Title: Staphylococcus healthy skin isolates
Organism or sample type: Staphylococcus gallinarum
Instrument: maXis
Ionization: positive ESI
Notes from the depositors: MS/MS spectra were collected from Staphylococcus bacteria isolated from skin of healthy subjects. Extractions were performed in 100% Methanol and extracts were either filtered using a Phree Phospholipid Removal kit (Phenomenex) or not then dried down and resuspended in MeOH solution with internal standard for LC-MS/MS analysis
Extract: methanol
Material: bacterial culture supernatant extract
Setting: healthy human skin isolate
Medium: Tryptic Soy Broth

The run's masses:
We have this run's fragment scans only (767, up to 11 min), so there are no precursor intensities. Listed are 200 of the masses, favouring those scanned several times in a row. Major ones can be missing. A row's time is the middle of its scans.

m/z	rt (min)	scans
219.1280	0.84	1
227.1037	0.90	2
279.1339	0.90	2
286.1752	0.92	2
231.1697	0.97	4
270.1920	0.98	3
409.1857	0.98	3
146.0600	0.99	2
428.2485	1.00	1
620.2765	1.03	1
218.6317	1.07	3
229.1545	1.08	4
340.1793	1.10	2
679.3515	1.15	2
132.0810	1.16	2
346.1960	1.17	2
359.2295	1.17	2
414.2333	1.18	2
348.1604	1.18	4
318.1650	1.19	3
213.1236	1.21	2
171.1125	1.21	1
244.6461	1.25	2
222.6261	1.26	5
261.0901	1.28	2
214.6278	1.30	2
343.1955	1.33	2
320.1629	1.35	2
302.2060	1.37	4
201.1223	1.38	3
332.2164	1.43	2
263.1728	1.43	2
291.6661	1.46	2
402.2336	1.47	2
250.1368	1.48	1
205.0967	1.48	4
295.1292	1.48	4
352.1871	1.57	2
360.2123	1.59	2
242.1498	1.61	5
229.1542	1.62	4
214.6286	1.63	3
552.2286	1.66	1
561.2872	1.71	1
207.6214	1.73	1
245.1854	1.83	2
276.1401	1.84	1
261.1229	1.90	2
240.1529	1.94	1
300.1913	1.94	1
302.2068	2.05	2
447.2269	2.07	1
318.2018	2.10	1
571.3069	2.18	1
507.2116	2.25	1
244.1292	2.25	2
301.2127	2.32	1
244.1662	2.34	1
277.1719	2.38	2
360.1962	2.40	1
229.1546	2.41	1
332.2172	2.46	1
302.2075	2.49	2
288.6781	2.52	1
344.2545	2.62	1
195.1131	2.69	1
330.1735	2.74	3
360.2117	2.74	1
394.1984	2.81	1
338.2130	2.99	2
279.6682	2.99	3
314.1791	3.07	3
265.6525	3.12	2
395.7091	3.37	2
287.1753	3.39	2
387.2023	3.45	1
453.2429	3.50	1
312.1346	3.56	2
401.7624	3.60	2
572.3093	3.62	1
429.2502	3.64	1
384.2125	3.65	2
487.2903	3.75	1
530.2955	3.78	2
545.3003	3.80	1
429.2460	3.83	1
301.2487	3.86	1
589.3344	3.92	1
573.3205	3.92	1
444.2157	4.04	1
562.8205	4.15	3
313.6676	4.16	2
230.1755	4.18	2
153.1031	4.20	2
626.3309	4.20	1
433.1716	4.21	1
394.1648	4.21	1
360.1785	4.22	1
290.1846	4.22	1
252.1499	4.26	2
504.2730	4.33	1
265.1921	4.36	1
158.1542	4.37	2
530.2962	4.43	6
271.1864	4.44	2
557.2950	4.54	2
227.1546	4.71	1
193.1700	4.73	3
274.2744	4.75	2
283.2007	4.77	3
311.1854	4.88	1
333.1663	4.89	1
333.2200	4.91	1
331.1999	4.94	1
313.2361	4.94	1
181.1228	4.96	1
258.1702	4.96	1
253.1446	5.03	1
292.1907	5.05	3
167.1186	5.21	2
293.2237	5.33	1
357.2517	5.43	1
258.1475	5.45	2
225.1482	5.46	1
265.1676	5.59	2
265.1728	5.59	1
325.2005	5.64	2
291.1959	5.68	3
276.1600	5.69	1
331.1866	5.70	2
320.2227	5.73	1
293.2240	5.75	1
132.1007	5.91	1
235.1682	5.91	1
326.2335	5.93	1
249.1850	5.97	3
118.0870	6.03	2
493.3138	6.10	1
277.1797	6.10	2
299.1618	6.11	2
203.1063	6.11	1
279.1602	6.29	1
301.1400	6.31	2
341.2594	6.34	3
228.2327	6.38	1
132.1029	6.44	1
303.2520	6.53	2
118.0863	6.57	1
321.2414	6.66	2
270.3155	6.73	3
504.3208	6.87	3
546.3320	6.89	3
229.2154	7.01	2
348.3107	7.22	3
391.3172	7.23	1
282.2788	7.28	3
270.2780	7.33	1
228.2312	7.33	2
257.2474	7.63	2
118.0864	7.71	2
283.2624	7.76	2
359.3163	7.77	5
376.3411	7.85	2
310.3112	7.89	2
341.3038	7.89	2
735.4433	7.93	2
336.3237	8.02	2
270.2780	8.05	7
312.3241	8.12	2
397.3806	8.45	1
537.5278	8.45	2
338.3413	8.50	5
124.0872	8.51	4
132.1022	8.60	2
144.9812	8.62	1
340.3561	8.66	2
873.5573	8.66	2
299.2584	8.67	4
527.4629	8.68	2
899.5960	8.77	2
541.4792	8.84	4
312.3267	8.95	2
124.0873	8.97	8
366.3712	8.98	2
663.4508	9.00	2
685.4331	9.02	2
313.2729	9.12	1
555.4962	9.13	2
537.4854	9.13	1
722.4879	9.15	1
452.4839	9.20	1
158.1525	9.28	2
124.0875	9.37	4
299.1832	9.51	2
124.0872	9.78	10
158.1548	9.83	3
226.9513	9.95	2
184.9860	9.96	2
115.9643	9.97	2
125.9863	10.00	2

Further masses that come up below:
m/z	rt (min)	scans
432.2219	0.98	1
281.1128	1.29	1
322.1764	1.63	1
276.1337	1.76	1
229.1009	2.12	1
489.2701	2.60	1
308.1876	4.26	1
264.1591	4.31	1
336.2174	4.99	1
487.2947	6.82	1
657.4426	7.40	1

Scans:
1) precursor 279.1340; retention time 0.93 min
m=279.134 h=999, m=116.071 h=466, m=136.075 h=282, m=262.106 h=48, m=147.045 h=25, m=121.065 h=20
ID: Putatively tyrosyl-proline (C14H18N2O4, [M+H]+): NC(Cc1ccc(O)cc1)C(=O)N1CCCC1C(=O)O. Class: Organic acids and derivatives / Carboxylic acids and derivatives.

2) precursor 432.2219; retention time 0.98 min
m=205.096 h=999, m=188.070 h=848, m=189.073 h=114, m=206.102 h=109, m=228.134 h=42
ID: Assigned product ions: 228.134 C10H18N3O3+, 205.096 C11H13N2O2+, 188.070 C11H10NO2+. Tentatively CC(C)CC(NC(=O)C(N)CC(N)=O)C(=O)NC(Cc1c[nH]c2ccccc12)C(=O)O or a related isomer (C21H29N5O5, [M+H]+). Confidence 0.52. Class: Polypeptides.
Ranked candidates for C21H29N5O5 [M+H]+: 0.23 CC(C)CC(NC(=O)C(N)CC(N)=O)C(=O)NC(Cc1c[nH]c2ccccc12)C(=O)O; 0.07 CCC(C)C(NC(=O)C(N)CC(N)=O)C(=O)NC(Cc1c[nH]c2ccccc12)C(=O)O; 0.70 none of these

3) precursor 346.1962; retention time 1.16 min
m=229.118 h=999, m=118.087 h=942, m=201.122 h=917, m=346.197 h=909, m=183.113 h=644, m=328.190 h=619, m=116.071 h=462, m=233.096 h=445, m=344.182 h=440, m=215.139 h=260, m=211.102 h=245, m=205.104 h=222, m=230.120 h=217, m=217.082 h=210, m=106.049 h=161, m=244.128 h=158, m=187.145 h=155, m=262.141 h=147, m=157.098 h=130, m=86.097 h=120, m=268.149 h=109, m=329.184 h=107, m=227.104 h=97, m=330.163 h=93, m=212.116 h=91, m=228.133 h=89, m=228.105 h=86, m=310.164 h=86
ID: Losses from the precursor: C6H6 to 268.149. Fragment formulas: 229.118 C10H17N2O4+, 201.122 C9H17N2O3+, 183.113 C9H15N2O2+, 118.087 C5H12NO2+. Tentatively Glu-Val-Val, CC(C)C(NC(=O)C(NC(=O)C(N)CCC(=O)O)C(C)C)C(=O)O or a related isomer (C15H27N3O6, [M+H]+). Confidence 0.51.
Ranked candidates for C15H27N3O6 [M+H]+: 0.36 Glu-Val-Val, CC(C)C(NC(=O)C(NC(=O)C(N)CCC(=O)O)C(C)C)C(=O)O; 0.64 none of these

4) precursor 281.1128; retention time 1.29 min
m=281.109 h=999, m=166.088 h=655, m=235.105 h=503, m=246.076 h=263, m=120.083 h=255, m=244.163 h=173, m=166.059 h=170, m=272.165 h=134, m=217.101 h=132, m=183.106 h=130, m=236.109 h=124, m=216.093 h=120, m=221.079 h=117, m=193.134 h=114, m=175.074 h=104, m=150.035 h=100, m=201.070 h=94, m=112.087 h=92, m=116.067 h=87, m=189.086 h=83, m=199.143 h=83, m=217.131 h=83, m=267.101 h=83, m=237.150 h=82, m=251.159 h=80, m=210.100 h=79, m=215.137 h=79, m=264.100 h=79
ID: Losses from the precursor: H2O + NH3 to 246.076. Tentatively Asp-Phe, NC(CC(=O)O)C(=O)NC(Cc1ccccc1)C(=O)O or a related isomer (C13H16N2O5, [M+H]+).

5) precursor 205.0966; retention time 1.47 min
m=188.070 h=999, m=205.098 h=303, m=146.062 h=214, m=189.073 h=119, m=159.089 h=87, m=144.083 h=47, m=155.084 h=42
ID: [M+H]+ of Tryptophan (C11H12N2O2); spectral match. NC(Cc1c[nH]c2ccccc12)C(=O)O Alternative with the same formula: O=C(O)CNCc1c[nH]c2ccccc12.

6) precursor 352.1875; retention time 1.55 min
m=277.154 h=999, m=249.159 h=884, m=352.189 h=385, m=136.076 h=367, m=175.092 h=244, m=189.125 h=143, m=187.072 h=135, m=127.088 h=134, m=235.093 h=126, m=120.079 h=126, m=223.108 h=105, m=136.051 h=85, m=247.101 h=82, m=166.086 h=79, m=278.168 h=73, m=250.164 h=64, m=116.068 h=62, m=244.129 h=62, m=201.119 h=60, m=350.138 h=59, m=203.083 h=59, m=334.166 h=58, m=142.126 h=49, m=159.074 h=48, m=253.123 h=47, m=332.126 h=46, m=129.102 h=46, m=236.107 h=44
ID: Losses from the precursor: C2H5NO2 to 277.154. Assigned product ions: 277.154 C15H21N2O3+, 249.159 C14H21N2O2+. Tentatively Tyr-Leu-Gly, CC(C)CC(NC(=O)C(N)Cc1ccc(O)cc1)C(=O)NCC(=O)O or a related isomer (C17H25N3O5, [M+H]+). Confidence 0.50.
Ranked candidates for C17H25N3O5 [M+H]+: 0.14 Tyr-Leu-Gly, CC(C)CC(NC(=O)C(N)Cc1ccc(O)cc1)C(=O)NCC(=O)O; 0.05 Tyr-Ile-Gly, CCC(C)C(NC(=O)C(N)Cc1ccc(O)cc1)C(=O)NCC(=O)O; 0.81 none of these

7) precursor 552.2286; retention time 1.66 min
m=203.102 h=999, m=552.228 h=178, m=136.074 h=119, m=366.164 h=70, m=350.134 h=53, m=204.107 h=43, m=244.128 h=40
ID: Assigned ions: 244.128 C10H18N3O4+, 203.102 C8H15N2O4+, 136.074 C8H10NO+. Tentatively CC(NC(=O)C(N)CC(=O)O)C(=O)NC(Cc1ccc(O)cc1)C(=O)N1CCCC1C(=O)NC(CO)C(=O)O or a related isomer (C24H33N5O10, [M+H]+). Confidence 0.51. Class: Polypeptides.

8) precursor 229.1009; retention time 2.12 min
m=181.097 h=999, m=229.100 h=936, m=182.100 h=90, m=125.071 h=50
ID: Losses from the precursor: CH4S to 181.097. Tentatively cyclo(methionylpropyl), CSCCC1NC(=O)C2CCCN2C1=O or a related isomer (C10H16N2O2S, [M+H]+). Confidence 0.59.

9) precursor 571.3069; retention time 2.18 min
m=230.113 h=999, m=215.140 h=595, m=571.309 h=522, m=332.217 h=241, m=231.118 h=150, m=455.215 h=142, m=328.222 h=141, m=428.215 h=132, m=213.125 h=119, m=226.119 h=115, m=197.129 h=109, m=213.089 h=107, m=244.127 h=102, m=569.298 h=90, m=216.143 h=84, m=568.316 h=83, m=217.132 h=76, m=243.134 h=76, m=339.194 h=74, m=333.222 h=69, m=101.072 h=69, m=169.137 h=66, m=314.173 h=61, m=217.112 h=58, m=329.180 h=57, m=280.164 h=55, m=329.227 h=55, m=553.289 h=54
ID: Tentatively CCC(C)C(NC(=O)C(N)CCC(=O)O)C(=O)NC(C(=O)N1CCCC1C(=O)NC(CC(N)=O)C(=O)O)C(C)C or a related isomer (C25H42N6O9, [M+H]+). This scan alone may not settle the call. Confidence 0.50.
Ranked candidates for C25H42N6O9 [M+H]+: 0.11 CCC(C)C(NC(=O)C(N)CCC(=O)O)C(=O)NC(C(=O)N1CCCC1C(=O)NC(CC(N)=O)C(=O)O)C(C)C; 0.89 none of these

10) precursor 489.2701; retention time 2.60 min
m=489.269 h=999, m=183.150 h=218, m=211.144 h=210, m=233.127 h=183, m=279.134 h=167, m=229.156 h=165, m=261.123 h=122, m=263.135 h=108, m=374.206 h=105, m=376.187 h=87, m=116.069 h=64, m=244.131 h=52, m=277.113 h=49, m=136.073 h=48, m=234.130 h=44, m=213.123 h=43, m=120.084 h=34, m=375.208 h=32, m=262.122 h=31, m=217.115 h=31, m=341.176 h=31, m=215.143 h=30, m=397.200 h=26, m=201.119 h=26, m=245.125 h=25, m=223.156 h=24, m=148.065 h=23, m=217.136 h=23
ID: Peaks explained: 233.127 C13H17N2O2+, 229.156 C11H21N2O3+, 211.144 C11H19N2O2+, 183.150 C10H19N2O+. Tentatively CC(C)CC(N)C(=O)N1CCCC1C(=O)NC(Cc1ccc(O)cc1)C(=O)N1CCCC1C(=O)O or a related isomer (C25H36N4O6, [M+H]+). Confidence 0.52. Class: Polypeptides.
Ranked candidates for C25H36N4O6 [M+H]+: 0.34 CC(C)CC(N)C(=O)N1CCCC1C(=O)NC(Cc1ccc(O)cc1)C(=O)N1CCCC1C(=O)O; 0.06 CCC(C)C(N)C(=O)N1CCCC1C(=O)NC(Cc1ccc(O)cc1)C(=O)N1CCCC1C(=O)O (in silico); 0.60 none of these

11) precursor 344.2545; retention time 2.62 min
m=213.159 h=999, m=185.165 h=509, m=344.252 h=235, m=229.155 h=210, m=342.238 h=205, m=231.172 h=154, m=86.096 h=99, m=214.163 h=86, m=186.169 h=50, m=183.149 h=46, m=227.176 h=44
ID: Tentatively Ile-Val-Leu, CCC(C)C(N)C(=O)NC(C(=O)NC(CC(C)C)C(=O)O)C(C)C or a related isomer (C17H33N3O4, [M+H]+). Confidence 0.51. Class: Polypeptides.

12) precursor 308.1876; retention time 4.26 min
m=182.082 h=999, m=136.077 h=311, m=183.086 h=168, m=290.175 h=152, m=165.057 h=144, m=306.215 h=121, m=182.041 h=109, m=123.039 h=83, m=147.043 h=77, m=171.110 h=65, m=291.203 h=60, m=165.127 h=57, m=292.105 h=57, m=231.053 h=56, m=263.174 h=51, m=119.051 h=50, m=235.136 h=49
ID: Losses from the precursor: H2O to 290.175. [M+H]+ of C17H25NO4; best candidate, uncertain: Tyr-C8:0, CCCCCCCC(=O)NC(Cc1ccc(O)cc1)C(=O)O. Confidence 0.57. Class: Carboxylic acids and derivatives.
Ranked candidates for C17H25NO4 [M+H]+: 0.57 Tyr-C8:0, CCCCCCCC(=O)NC(Cc1ccc(O)cc1)C(=O)O; 0.43 none of these

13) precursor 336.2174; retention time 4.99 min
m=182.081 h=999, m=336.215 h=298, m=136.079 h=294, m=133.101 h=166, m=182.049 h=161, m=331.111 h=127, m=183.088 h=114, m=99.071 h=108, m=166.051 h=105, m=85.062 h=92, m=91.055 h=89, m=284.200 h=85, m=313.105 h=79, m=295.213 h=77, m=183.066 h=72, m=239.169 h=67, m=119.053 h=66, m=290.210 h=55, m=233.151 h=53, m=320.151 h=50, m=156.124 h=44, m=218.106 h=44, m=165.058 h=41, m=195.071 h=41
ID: Tentatively C10:0 N-Acyl Tyrosine, CCCCCCCCCC(=O)NC(Cc1ccc(O)cc1)C(=O)O or a related isomer (C19H29NO4, [M+H]+). Confidence 0.58. Class: Carboxylic acids and derivatives.
Ranked candidates for C19H29NO4 [M+H]+: 0.42 C10:0 N-Acyl Tyrosine, CCCCCCCCCC(=O)NC(Cc1ccc(O)cc1)C(=O)O; 0.58 none of these

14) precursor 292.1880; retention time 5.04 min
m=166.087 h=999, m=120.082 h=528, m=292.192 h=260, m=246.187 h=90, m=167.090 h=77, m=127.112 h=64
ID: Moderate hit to Phe-C8:0, CCCCCCCC(=O)NC(Cc1ccccc1)C(=O)O; C17H25NO3 as [M+H]+. The formula is firmer than the structure.

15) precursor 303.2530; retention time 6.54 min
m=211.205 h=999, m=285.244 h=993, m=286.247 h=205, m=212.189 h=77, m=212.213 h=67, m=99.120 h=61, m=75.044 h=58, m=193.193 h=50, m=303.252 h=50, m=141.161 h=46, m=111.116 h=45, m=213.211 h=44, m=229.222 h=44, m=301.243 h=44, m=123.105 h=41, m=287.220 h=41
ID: The precursor loses H2O (water) to 285.244. Tentative: MG 14:0 (C17H34O4, [M+H]+). Compound class: monoacylglycerol.

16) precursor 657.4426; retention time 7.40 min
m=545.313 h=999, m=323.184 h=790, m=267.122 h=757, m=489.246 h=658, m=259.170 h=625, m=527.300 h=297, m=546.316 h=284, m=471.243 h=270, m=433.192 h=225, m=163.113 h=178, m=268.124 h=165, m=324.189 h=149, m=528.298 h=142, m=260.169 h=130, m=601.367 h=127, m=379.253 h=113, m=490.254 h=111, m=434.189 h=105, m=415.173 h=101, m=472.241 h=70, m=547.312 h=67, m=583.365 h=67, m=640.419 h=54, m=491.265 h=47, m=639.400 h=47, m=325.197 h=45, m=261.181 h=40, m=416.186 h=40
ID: Assigned product ions: 545.313 C31H45O8+, 323.184 C18H27O5+, 267.122 C14H19O5+. [M+H]+ of C39H60O8; best candidate, uncertain: CC(C)(C)c1cc(CCC(=O)OCC(CO)(CO)COC(=O)CCc2cc(C(C)(C)C)c(O)c(C(C)(C)C)c2)cc(C(C)(C)C)c1O. Confidence 0.58.
Ranked candidates for C39H60O8 [M+H]+: 0.58 CC(C)(C)c1cc(CCC(=O)OCC(CO)(CO)COC(=O)CCc2cc(C(C)(C)C)c(O)c(C(C)(C)C)c2)cc(C(C)(C)C)c1O; 0.04 CC(C)(C)c1cc(CCC(=O)OCC(C)(COC(=O)CCc2cc(C(C)(C)C)c(O)c(C(C)(C)C)c2)C(O)O)cc(C(C)(C)C)c1O; 0.38 none of these

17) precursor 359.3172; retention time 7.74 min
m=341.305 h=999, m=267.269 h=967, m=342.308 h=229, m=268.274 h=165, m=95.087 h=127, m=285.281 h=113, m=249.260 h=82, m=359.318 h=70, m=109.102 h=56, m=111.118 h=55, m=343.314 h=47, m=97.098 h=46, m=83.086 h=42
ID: Losses from the precursor: H2O to 341.305. Likely the lipid MG 18:0 (C21H42O4, [M+H]+). Confidence 0.75.

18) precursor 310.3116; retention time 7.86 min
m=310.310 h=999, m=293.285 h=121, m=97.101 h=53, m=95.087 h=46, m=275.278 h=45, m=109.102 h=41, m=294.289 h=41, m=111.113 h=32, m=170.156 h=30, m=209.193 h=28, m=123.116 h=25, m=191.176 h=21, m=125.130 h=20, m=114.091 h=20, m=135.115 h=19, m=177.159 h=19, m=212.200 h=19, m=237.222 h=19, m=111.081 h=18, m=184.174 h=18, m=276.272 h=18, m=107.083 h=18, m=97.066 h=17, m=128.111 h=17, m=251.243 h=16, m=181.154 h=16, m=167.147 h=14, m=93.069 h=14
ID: Losses from the precursor: NH3 to 293.285. A weak lead: FA 20:1 amide, C20H39NO, [M+H]+. Confidence 0.65.

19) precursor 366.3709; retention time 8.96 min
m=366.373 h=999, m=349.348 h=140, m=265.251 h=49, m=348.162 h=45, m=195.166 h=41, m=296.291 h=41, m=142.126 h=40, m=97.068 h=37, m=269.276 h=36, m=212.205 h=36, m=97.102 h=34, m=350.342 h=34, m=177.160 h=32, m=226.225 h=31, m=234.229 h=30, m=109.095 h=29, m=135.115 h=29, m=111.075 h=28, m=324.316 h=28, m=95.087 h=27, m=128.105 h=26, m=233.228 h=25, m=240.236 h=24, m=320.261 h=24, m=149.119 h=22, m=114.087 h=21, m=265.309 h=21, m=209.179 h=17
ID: Losses from the precursor: NH3 to 349.348. A weak lead: FA 24:1 amide, C24H47NO, [M+H]+.

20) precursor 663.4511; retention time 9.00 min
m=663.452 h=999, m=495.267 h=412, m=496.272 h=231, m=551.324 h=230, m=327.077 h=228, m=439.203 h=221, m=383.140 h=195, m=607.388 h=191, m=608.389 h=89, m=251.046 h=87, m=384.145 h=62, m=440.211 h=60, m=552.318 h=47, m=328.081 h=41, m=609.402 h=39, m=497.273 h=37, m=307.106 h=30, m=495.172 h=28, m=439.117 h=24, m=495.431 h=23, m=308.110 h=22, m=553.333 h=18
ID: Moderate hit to Tris(2,4-di-tert-butylphenyl)phosphate, c1(OP(=O)(Oc2ccc(C(C)(C)C)cc2C(C)(C)C)Oc2ccc(C(C)(C)C)cc2C(C)(C)C)ccc(C(C)(C)C)cc1C(C)(C)C; C42H63O4P as [M+H]+. The formula is firmer than the structure.

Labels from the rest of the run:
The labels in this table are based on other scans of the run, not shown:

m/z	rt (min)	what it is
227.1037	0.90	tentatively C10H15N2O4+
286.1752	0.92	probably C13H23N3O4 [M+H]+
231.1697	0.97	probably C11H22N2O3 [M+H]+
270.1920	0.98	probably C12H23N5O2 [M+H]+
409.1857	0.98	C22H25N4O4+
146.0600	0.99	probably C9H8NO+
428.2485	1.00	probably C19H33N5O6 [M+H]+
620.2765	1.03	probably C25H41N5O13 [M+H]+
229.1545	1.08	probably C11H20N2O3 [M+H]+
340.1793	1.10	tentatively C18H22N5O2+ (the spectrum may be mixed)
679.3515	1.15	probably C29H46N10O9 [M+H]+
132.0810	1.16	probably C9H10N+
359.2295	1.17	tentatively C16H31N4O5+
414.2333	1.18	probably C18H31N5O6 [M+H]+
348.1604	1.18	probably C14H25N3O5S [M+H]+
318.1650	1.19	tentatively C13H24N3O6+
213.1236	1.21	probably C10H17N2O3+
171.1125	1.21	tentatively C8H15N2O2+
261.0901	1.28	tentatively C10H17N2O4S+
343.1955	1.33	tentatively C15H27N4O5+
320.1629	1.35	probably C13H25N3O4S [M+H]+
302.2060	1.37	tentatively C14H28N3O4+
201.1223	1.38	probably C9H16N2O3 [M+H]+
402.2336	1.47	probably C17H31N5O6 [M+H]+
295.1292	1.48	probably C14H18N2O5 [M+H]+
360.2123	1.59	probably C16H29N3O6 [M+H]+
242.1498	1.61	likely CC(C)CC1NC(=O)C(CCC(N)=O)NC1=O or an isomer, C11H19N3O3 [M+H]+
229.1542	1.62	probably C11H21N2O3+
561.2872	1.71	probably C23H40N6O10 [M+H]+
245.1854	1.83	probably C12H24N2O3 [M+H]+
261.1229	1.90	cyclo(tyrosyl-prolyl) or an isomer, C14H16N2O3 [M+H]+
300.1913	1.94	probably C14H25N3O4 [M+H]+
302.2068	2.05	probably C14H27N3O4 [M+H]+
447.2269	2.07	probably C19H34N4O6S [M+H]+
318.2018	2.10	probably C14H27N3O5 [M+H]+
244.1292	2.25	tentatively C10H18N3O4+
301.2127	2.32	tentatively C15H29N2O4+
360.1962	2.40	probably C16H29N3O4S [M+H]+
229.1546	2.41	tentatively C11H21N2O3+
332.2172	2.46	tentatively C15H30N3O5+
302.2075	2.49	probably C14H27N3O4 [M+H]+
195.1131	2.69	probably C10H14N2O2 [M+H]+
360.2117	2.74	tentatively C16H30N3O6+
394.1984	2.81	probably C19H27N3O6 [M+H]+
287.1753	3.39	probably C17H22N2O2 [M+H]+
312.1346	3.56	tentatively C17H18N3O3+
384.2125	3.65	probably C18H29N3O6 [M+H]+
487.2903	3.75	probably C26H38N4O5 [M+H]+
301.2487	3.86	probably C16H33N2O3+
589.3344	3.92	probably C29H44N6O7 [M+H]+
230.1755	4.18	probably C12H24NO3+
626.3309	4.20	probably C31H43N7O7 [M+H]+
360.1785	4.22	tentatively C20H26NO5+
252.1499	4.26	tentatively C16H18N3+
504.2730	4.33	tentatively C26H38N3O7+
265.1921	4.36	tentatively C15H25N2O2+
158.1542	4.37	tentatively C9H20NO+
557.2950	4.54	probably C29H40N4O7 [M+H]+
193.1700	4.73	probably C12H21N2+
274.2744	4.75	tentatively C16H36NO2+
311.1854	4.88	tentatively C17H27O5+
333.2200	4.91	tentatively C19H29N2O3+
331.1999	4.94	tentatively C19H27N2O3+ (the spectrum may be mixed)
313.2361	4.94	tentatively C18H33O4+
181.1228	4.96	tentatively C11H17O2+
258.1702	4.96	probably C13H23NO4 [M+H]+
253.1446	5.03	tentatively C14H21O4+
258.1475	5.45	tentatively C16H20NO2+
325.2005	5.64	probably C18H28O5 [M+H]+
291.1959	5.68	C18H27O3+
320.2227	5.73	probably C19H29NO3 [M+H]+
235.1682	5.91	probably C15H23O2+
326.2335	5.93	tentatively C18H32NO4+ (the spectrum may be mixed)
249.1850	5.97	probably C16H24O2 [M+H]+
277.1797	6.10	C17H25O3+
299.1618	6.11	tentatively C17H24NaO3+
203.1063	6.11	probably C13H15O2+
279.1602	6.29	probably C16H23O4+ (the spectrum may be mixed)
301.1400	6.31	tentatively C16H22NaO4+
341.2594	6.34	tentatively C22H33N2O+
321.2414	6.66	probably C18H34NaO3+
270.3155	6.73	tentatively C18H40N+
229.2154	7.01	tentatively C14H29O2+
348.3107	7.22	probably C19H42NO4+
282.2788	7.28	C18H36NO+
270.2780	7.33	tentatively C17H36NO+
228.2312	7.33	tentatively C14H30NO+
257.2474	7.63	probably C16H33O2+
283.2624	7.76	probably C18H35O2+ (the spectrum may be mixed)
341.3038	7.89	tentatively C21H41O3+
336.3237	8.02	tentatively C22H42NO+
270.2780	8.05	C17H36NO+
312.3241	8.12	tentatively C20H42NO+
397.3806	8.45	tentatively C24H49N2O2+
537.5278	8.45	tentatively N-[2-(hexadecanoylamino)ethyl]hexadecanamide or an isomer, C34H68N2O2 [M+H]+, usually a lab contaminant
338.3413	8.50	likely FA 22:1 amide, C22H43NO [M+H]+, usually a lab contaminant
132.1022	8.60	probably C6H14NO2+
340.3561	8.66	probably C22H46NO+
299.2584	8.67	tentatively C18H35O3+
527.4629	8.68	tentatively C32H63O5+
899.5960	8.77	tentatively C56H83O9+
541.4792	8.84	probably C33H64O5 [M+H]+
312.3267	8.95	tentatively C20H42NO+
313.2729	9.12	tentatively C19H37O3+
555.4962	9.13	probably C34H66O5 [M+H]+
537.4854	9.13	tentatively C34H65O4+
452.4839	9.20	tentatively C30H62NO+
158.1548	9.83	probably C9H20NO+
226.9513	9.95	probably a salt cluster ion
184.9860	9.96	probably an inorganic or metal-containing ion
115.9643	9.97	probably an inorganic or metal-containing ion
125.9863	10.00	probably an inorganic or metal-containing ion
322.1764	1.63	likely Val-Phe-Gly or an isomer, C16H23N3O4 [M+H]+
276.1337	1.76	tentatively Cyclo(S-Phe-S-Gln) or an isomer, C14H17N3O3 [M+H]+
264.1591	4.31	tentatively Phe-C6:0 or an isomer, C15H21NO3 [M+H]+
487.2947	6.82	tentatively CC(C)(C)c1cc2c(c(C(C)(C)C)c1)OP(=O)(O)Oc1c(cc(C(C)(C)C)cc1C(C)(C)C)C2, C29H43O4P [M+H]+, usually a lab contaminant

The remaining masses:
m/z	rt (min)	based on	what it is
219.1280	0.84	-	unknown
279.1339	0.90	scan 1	putatively tyrosyl-proline, C14H18N2O4 [M+H]+
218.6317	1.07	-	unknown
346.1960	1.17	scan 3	tentatively Glu-Val-Val or an isomer, C15H27N3O6 [M+H]+
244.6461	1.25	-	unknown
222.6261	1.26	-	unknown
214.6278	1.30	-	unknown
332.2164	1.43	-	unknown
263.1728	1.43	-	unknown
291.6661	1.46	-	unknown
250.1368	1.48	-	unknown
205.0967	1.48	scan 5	putatively Tryptophan or an isomer, C11H12N2O2 [M+H]+
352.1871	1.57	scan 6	tentatively Tyr-Leu-Gly or an isomer, C17H25N3O5 [M+H]+
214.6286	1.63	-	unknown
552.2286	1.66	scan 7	tentatively CC(NC(=O)C(N)CC(=O)O)C(=O)NC(Cc1ccc(O)cc1)C(=O)N1CCCC1C(=O)NC(CO)C(=O)O or an isomer, C24H33N5O10 [M+H]+
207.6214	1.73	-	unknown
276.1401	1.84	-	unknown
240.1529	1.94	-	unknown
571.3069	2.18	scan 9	tentatively CCC(C)C(NC(=O)C(N)CCC(=O)O)C(=O)NC(C(=O)N1CCCC1C(=O)NC(CC(N)=O)C(=O)O)C(C)C or an isomer, C25H42N6O9 [M+H]+
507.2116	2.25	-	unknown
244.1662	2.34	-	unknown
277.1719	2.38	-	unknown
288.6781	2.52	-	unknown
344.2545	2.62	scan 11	tentatively Ile-Val-Leu or an isomer, C17H33N3O4 [M+H]+
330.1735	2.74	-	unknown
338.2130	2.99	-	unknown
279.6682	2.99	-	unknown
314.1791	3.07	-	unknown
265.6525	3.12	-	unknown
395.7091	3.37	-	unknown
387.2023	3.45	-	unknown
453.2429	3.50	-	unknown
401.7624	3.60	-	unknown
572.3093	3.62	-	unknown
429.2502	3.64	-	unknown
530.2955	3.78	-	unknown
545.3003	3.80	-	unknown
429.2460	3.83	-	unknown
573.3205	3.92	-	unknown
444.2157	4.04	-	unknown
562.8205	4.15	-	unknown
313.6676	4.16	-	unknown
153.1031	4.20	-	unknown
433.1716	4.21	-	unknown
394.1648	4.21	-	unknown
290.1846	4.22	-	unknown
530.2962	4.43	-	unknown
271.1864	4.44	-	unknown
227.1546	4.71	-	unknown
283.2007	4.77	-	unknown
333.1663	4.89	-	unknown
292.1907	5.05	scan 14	tentatively Phe-C8:0 or an isomer, C17H25NO3 [M+H]+
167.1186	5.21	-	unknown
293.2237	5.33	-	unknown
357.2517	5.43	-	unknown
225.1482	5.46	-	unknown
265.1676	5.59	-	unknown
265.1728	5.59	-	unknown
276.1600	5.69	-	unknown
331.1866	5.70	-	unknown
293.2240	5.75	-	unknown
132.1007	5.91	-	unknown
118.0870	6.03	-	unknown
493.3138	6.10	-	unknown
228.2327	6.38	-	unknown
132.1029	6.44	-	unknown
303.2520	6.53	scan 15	tentatively MG 14:0 or an isomer, C17H34O4 [M+H]+
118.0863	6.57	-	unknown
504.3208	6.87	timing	probably [M+NH4]+ of the molecule that gives 487.2947 (C29H43O4P), usually a lab contaminant
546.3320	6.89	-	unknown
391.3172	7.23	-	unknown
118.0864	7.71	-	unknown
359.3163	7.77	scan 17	likely MG 18:0, C21H42O4 [M+H]+
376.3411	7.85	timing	probably [M+NH4]+ of the molecule that gives 359.3163 (likely MG 18:0)
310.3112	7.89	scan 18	tentatively FA 20:1 amide, C20H39NO [M+H]+
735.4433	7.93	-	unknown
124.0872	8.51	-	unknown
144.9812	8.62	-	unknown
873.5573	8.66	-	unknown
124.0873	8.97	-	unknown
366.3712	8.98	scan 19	tentatively FA 24:1 amide, C24H47NO [M+H]+, usually a lab contaminant
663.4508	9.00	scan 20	tentatively Tris(2,4-di-tert-butylphenyl)phosphate or an isomer, C42H63O4P [M+H]+, usually a lab contaminant
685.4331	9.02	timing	probably [M+Na]+ of the molecule that gives 663.4508 (tentatively Tris(2,4-di-tert-butylphenyl)phosphate or an isomer), usually a lab contaminant
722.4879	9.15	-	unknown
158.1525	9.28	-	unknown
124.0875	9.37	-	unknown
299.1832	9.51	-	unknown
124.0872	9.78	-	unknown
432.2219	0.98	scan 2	tentatively CC(C)CC(NC(=O)C(N)CC(N)=O)C(=O)NC(Cc1c[nH]c2ccccc12)C(=O)O or an isomer, C21H29N5O5 [M+H]+
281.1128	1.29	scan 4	tentatively Asp-Phe or an isomer, C13H16N2O5 [M+H]+
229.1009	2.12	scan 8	tentatively cyclo(methionylpropyl) or an isomer, C10H16N2O2S [M+H]+
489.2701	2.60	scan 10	tentatively CC(C)CC(N)C(=O)N1CCCC1C(=O)NC(Cc1ccc(O)cc1)C(=O)N1CCCC1C(=O)O or an isomer, C25H36N4O6 [M+H]+
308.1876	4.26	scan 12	tentatively Tyr-C8:0, C17H25NO4 [M+H]+
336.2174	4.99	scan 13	tentatively C10:0 N-Acyl Tyrosine or an isomer, C19H29NO4 [M+H]+
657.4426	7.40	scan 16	tentatively CC(C)(C)c1cc(CCC(=O)OCC(CO)(CO)COC(=O)CCc2cc(C(C)(C)C)c(O)c(C(C)(C)C)c2)cc(C(C)(C)C)c1O, C39H60O8 [M+H]+, usually a lab contaminant

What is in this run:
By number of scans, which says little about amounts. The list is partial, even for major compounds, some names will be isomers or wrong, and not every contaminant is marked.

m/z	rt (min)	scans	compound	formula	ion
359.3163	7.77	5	likely MG 18:0	C21H42O4	[M+H]+
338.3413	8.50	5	likely FA 22:1 amide, usually a lab contaminant	C22H43NO	[M+H]+
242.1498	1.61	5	likely CC(C)CC1NC(=O)C(CCC(N)=O)NC1=O or an isomer	C11H19N3O3	[M+H]+
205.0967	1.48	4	putatively Tryptophan or an isomer	C11H12N2O2	[M+H]+
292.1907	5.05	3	tentatively Phe-C8:0 or an isomer	C17H25NO3	[M+H]+
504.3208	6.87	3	tentatively CC(C)(C)c1cc2c(c(C(C)(C)C)c1)OP(=O)(O)Oc1c(cc(C(C)(C)C)cc1C(C)(C)C)C2, usually a lab contaminant	C29H43O4P	probably [M+NH4]+
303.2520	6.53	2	tentatively MG 14:0 or an isomer	C17H34O4	[M+H]+
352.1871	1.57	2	tentatively Tyr-Leu-Gly or an isomer	C17H25N3O5	[M+H]+
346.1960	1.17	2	tentatively Glu-Val-Val or an isomer	C15H27N3O6	[M+H]+
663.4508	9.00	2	tentatively Tris(2,4-di-tert-butylphenyl)phosphate or an isomer, usually a lab contaminant	C42H63O4P	[M+H]+
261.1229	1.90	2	cyclo(tyrosyl-prolyl) or an isomer	C14H16N2O3	[M+H]+
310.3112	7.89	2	tentatively FA 20:1 amide	C20H39NO	[M+H]+
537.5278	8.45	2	tentatively N-[2-(hexadecanoylamino)ethyl]hexadecanamide or an isomer, usually a lab contaminant	C34H68N2O2	[M+H]+
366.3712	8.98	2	tentatively FA 24:1 amide, usually a lab contaminant	C24H47NO	[M+H]+
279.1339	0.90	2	putatively tyrosyl-proline	C14H18N2O4	[M+H]+
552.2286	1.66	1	tentatively CC(NC(=O)C(N)CC(=O)O)C(=O)NC(Cc1ccc(O)cc1)C(=O)N1CCCC1C(=O)NC(CO)C(=O)O or an isomer	C24H33N5O10	[M+H]+
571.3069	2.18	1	tentatively CCC(C)C(NC(=O)C(N)CCC(=O)O)C(=O)NC(C(=O)N1CCCC1C(=O)NC(CC(N)=O)C(=O)O)C(C)C or an isomer	C25H42N6O9	[M+H]+
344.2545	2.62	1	tentatively Ile-Val-Leu or an isomer	C17H33N3O4	[M+H]+
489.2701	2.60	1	tentatively CC(C)CC(N)C(=O)N1CCCC1C(=O)NC(Cc1ccc(O)cc1)C(=O)N1CCCC1C(=O)O or an isomer	C25H36N4O6	[M+H]+
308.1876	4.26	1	tentatively Tyr-C8:0	C17H25NO4	[M+H]+
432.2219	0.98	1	tentatively CC(C)CC(NC(=O)C(N)CC(N)=O)C(=O)NC(Cc1c[nH]c2ccccc12)C(=O)O or an isomer	C21H29N5O5	[M+H]+
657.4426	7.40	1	tentatively CC(C)(C)c1cc(CCC(=O)OCC(CO)(CO)COC(=O)CCc2cc(C(C)(C)C)c(O)c(C(C)(C)C)c2)cc(C(C)(C)C)c1O, usually a lab contaminant	C39H60O8	[M+H]+
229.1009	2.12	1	tentatively cyclo(methionylpropyl) or an isomer	C10H16N2O2S	[M+H]+
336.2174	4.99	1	tentatively C10:0 N-Acyl Tyrosine or an isomer	C19H29NO4	[M+H]+
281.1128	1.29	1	tentatively Asp-Phe or an isomer	C13H16N2O5	[M+H]+
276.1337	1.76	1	tentatively Cyclo(S-Phe-S-Gln) or an isomer	C14H17N3O3	[M+H]+
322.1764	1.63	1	likely Val-Phe-Gly or an isomer	C16H23N3O4	[M+H]+
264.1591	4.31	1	tentatively Phe-C6:0 or an isomer	C15H21NO3	[M+H]+